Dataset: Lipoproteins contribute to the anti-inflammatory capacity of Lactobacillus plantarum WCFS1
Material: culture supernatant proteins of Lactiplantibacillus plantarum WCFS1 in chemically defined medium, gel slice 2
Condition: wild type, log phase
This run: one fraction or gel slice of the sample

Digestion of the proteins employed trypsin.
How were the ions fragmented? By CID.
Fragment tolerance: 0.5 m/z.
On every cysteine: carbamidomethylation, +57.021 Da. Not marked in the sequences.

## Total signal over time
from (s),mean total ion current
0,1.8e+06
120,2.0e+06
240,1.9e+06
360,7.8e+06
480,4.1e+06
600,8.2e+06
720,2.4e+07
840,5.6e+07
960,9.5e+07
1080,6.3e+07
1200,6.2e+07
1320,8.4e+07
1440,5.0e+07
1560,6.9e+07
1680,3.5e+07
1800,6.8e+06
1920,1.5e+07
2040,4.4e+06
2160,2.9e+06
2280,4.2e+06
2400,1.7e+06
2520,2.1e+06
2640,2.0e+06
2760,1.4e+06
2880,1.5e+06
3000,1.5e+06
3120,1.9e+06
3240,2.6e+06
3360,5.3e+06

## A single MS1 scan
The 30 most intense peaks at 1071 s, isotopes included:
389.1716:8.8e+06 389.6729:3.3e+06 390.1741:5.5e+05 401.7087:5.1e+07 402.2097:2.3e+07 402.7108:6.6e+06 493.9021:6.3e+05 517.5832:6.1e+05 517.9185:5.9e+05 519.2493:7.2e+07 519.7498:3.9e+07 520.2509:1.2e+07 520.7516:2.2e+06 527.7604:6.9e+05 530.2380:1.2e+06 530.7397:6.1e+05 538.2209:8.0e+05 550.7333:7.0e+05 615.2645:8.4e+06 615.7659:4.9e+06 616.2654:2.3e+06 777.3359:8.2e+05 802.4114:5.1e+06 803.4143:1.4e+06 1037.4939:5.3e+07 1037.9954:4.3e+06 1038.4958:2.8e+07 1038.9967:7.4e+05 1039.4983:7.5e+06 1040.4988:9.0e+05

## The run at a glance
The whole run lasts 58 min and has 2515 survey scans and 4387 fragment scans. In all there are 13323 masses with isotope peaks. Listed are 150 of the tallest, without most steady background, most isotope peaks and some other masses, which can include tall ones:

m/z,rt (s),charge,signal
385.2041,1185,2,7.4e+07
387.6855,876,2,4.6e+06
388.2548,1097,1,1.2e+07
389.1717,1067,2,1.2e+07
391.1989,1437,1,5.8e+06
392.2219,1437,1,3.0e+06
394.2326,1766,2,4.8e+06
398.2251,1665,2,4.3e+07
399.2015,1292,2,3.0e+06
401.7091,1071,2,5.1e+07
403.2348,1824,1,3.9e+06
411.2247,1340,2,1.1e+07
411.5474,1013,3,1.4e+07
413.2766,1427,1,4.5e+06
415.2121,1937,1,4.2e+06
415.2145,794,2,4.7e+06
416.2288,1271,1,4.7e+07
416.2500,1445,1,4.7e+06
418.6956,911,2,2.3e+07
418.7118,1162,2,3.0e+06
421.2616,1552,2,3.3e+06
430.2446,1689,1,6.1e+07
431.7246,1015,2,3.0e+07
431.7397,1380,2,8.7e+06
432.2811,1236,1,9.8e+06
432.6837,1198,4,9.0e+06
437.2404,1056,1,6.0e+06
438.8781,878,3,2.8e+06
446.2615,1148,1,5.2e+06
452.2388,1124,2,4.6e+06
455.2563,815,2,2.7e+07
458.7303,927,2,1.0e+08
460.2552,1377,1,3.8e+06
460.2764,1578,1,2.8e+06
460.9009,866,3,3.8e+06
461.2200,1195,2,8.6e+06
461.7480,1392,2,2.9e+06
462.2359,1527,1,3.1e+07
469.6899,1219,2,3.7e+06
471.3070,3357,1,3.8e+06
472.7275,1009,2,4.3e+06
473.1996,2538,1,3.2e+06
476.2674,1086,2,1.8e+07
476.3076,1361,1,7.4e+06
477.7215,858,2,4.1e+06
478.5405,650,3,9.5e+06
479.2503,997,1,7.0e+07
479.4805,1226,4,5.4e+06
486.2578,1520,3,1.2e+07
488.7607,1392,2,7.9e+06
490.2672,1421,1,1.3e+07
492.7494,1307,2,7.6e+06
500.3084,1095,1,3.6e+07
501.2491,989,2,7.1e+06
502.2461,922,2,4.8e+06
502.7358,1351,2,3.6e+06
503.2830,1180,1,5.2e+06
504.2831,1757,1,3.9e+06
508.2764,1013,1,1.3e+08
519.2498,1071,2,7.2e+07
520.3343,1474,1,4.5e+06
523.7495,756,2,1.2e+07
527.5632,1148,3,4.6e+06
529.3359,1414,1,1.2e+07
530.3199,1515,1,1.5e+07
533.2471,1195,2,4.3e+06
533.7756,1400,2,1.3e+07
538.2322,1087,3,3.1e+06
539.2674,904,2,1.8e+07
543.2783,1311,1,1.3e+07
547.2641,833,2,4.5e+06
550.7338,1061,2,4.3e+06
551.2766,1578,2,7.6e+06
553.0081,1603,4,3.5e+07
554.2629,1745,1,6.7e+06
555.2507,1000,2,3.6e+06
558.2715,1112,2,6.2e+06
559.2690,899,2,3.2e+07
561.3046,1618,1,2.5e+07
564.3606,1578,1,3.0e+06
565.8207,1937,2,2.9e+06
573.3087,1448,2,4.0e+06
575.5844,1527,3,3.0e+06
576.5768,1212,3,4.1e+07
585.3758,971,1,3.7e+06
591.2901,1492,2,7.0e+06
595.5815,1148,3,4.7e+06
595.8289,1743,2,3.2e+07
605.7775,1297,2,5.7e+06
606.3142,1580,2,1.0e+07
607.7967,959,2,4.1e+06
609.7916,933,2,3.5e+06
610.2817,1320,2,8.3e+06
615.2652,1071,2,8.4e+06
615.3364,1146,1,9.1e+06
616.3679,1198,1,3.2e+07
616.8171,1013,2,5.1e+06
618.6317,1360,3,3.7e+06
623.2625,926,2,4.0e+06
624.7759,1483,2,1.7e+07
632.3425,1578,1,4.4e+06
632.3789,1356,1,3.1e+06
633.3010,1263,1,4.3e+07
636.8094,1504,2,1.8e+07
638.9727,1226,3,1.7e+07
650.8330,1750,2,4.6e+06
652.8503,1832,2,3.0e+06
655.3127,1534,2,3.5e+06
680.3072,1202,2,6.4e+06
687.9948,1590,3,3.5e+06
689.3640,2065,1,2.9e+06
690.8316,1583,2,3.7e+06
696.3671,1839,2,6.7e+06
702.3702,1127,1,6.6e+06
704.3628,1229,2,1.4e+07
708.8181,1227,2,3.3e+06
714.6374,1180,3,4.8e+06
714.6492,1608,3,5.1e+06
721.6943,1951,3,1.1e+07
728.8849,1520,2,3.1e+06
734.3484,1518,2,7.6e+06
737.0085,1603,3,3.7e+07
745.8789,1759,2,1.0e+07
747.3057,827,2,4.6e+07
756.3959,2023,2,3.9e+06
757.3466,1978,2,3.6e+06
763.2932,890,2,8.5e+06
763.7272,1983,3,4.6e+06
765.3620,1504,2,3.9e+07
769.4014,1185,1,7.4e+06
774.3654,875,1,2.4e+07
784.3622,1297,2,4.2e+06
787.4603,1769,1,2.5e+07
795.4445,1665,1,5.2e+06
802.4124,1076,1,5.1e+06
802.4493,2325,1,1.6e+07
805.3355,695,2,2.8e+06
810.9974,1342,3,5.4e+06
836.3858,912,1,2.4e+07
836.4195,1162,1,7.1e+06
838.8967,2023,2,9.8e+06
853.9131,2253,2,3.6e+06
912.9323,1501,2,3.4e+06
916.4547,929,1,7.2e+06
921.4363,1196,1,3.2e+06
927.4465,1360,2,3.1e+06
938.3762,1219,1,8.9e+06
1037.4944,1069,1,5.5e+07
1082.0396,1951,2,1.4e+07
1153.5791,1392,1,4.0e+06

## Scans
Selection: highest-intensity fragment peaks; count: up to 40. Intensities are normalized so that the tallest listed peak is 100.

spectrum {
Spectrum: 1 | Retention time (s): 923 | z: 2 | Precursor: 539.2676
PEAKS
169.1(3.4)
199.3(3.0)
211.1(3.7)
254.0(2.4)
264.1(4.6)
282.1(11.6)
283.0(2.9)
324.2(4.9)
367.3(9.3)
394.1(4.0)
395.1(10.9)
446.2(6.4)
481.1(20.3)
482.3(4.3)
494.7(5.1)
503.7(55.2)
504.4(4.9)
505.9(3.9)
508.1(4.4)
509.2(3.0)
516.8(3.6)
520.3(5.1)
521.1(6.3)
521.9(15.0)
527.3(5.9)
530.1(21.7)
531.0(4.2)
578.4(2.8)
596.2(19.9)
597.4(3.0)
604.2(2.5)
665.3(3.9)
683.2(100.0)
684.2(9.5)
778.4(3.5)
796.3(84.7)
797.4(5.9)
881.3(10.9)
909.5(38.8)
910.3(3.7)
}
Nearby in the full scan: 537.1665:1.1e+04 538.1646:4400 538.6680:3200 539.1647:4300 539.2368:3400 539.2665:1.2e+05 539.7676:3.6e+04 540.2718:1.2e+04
Fragment assignments: 394.1 y3 +SCK | 481.1 y4 +S | 596.2 y5 +D | 683.2 y6 +S | 796.3 y7 +L | 909.5 y8 +I | 503.7 y9 2+ +P | 169.1 b2 +AP | 282.1 b3 +I | 395.1 b4 +L | 665.3 y6-H2O | 778.4 y7-H2O | 264.1 b3-H2O | 367.3 a4 | 530.1 p-H2O 2+ | 684.2 y6 M+1 | 797.4 y7 M+1 | 910.3 y8 M+1
Peptide: APILSDSSCK (high, 99%)

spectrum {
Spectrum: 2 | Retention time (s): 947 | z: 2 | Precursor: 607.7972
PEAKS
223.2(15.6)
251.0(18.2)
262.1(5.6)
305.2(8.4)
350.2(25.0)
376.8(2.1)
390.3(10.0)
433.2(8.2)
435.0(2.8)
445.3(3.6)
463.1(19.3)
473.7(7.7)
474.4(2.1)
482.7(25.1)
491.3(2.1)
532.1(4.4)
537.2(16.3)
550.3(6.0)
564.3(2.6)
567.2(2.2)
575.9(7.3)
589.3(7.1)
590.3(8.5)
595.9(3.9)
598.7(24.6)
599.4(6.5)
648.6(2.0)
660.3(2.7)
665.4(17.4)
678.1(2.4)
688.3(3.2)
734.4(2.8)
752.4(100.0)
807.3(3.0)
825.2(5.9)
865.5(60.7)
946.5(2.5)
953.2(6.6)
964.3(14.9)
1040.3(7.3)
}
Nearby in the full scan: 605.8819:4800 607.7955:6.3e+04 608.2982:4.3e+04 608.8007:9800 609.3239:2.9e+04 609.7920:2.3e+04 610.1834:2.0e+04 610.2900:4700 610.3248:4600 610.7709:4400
Fragment assignments: 262.1 y2 +SR | 390.3 y3 +Q | 537.2 y4 +M(ox) | 665.4 y5 +Q | 752.4 y6 +S | 376.8 y6 2+ | 865.5 y7 +L | 433.2 y7 2+ | 964.3 y8 +V | 482.7 y8 2+ | 564.3 y9 2+ +Y | 251.0 b2 +SY | 350.2 b3 +V | 463.1 b4 +L | 550.3 b5 +S | 678.1 b6 +Q | 825.2 b7 +M(ox) | 953.2 b8 +Q | 1040.3 b9 +S | 734.4 y6-H2O | 946.5 y8-H2O | 445.3 b4-H2O | 532.1 b5-H2O | 660.3 b6-H2O | 807.3 b7-H2O | 223.2 a2 | 598.7 p-H2O 2+
Peptide: SYVLSQM(ox)QSR (high, 99%)

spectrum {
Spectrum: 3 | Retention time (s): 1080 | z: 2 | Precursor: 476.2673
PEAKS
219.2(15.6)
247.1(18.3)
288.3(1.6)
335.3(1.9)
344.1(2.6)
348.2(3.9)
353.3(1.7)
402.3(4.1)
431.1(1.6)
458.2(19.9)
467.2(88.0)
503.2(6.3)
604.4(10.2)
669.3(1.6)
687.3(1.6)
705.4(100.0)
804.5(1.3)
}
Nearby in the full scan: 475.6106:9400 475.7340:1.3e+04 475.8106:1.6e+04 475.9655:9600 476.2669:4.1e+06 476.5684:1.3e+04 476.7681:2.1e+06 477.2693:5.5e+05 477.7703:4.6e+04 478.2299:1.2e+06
Fragment assignments: 402.3 y3 +NIR | 503.2 y4 +T | 604.4 y5 +T | 705.4 y6 +T | 247.1 b2 +FV | 348.2 b3 +T | 344.1 y6-H2O 2+ | 219.2 a2 | 467.2 p-H2O 2+
Peptide: FVTTTNIR (high, 99%)

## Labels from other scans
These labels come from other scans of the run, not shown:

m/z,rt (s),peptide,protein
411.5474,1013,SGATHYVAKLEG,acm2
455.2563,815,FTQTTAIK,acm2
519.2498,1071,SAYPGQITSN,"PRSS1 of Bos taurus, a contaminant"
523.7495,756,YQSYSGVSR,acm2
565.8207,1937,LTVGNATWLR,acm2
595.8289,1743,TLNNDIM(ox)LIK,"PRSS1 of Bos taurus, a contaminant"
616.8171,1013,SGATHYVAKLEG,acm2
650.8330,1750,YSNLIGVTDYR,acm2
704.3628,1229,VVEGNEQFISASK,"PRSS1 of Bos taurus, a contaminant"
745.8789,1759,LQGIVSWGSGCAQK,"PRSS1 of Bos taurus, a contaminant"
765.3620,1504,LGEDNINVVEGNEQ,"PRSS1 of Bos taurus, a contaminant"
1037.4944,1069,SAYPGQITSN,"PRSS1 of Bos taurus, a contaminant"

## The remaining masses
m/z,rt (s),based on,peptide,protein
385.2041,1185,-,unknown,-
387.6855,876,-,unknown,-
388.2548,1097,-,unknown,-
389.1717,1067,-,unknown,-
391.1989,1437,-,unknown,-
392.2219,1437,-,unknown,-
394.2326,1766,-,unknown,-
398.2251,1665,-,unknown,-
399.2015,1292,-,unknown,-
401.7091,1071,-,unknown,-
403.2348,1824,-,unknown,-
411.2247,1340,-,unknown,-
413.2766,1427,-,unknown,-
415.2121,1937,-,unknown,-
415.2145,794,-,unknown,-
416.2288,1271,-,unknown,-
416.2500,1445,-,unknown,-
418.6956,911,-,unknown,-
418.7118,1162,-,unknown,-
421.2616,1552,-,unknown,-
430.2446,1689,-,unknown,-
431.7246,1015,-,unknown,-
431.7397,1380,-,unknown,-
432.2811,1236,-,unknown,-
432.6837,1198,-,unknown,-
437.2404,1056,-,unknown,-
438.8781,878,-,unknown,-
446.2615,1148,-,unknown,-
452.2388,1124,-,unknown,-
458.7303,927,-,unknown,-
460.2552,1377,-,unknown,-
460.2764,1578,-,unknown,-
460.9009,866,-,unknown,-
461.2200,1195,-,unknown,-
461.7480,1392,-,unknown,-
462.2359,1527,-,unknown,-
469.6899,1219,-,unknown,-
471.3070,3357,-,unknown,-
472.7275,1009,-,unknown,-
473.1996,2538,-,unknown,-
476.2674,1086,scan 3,FVTTTNIR,acm2
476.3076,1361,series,"likely a PEG-type polymer or detergent, in a series with steps of C2H4O",-
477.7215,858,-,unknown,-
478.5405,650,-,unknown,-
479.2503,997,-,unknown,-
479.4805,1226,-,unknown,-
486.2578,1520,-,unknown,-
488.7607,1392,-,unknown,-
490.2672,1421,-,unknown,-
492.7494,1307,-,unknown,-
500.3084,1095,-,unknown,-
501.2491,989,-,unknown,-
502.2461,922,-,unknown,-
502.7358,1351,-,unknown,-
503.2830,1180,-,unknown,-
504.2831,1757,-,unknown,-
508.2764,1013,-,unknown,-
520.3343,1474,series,"likely a PEG-type polymer or detergent, in a series with steps of C2H4O",-
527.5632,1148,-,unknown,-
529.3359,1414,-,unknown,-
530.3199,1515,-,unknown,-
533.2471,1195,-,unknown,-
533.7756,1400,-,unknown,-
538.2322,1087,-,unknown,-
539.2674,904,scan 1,APILSDSSCK,"PRSS1 of Bos taurus, a contaminant"
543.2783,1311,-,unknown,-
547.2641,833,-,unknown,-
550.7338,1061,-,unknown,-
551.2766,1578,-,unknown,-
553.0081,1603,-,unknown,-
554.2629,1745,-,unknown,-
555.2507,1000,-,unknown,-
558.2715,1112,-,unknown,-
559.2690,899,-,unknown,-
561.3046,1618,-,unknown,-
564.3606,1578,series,"likely a PEG-type polymer or detergent, in a series with steps of C2H4O",-
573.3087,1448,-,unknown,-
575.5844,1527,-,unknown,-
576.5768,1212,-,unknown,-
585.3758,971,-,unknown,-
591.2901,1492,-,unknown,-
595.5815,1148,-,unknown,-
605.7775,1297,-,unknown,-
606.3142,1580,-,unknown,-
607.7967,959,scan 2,SYVLSQM(ox)QSR,"Extracellular transglycosylase, with LysM peptidoglycan binding domain (F9USE1)"
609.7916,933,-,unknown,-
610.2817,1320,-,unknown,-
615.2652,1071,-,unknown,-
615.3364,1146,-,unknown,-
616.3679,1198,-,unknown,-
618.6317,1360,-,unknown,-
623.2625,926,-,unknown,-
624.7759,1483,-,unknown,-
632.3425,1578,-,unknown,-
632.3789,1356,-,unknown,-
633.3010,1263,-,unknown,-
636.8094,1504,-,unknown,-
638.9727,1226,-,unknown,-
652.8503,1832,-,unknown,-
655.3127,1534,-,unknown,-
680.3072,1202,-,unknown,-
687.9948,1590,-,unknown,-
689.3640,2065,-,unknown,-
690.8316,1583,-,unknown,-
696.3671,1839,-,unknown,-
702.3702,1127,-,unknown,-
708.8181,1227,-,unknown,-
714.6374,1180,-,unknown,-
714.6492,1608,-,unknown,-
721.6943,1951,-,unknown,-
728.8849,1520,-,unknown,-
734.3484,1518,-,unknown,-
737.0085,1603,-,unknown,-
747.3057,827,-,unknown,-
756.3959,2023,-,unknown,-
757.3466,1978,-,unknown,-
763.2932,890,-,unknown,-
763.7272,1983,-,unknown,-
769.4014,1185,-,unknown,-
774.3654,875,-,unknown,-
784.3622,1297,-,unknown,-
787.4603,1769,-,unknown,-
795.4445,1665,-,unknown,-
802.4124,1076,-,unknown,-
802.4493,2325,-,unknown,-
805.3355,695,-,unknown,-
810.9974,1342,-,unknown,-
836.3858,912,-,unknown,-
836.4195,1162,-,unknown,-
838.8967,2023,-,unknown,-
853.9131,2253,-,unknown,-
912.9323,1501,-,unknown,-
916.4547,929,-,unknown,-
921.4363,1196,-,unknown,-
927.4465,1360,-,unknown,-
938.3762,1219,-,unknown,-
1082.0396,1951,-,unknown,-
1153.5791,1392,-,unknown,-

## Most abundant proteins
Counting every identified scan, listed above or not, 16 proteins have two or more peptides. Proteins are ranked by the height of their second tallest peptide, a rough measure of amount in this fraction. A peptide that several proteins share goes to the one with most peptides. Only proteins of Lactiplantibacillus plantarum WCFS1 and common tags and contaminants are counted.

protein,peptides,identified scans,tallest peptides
"Serine protease 1 (PRSS1, P00760, Bos taurus), a common contaminant",28,40,1.3e+08 7.2e+07 3.9e+07
"Cell wall hydrolase/muramidase (acm2, F9URD9)",49,63,2.7e+07 1.8e+07 1.2e+07
"Extracellular transglycosylase, with LysM peptidoglycan binding domain (lp_3014, F9USE1)",3,3,4.1e+06 1.2e+06 9.6e+04
"Keratin, type I cytoskeletal 9 (KRT9, P35527, Homo sapiens), a common contaminant",10,10,1.9e+05 1.5e+05 9.5e+04
"Putative cell wall hydrolase LytN (LPJSA22_03333, A0A1E3KPR1)",8,12,2.4e+06 9.2e+04 8.9e+04
"Keratin, type II cytoskeletal 1 (KRT1, P04264, Homo sapiens), a common contaminant",16,17,2.9e+05 9.1e+04 6.2e+04
"Glyceraldehyde-3-phosphate dehydrogenase (gapB, F9UM10)",4,4,3.3e+05 9.1e+04 2.2e+04
"Keratin, type I cytoskeletal 10 (KRT10, P13645, Homo sapiens), a common contaminant",4,4,9.6e+04 4.5e+04 3.2e+04
"Extracellular protein,gamma-D-glutamate-meso-diaminopimelate muropeptidase (lp_3421, F9UUA0)",4,7,1.8e+05 4.4e+04 4.3e+04
"Adherence protein, chitin-binding domain (lp_1697, F9UP60)",4,4,1.5e+05 3.7e+04 1.0e+04
"Extracellular transglycosylase, with LysM peptidoglycan binding domain (lp_2847, F9URU9)",5,7,1.1e+06 3.5e+04 3.2e+04
"Oligopeptide ABC transporter, substrate binding protein (oppA, F9UN51)",4,5,5.5e+04 1.8e+04 1.6e+04
"Extracellular protein (lp_2809, F9URS2)",3,4,3.6e+04 1.8e+04 7800
"Keratin, type II cytoskeletal 2 epidermal (KRT2, P35908, Homo sapiens), a common contaminant",3,3,3.9e+04 8200 7100
"Extracellular protein, NlpC/P60 family,gamma-D-glutamate-meso-diaminopimelate muropeptidase (lp_2162, F9UQA0)",4,5,2.2e+05 5300 0
"Lipoprotein, FMN-binding protein (lp_1070, F9UMN8)",2,2,1.9e+05 4300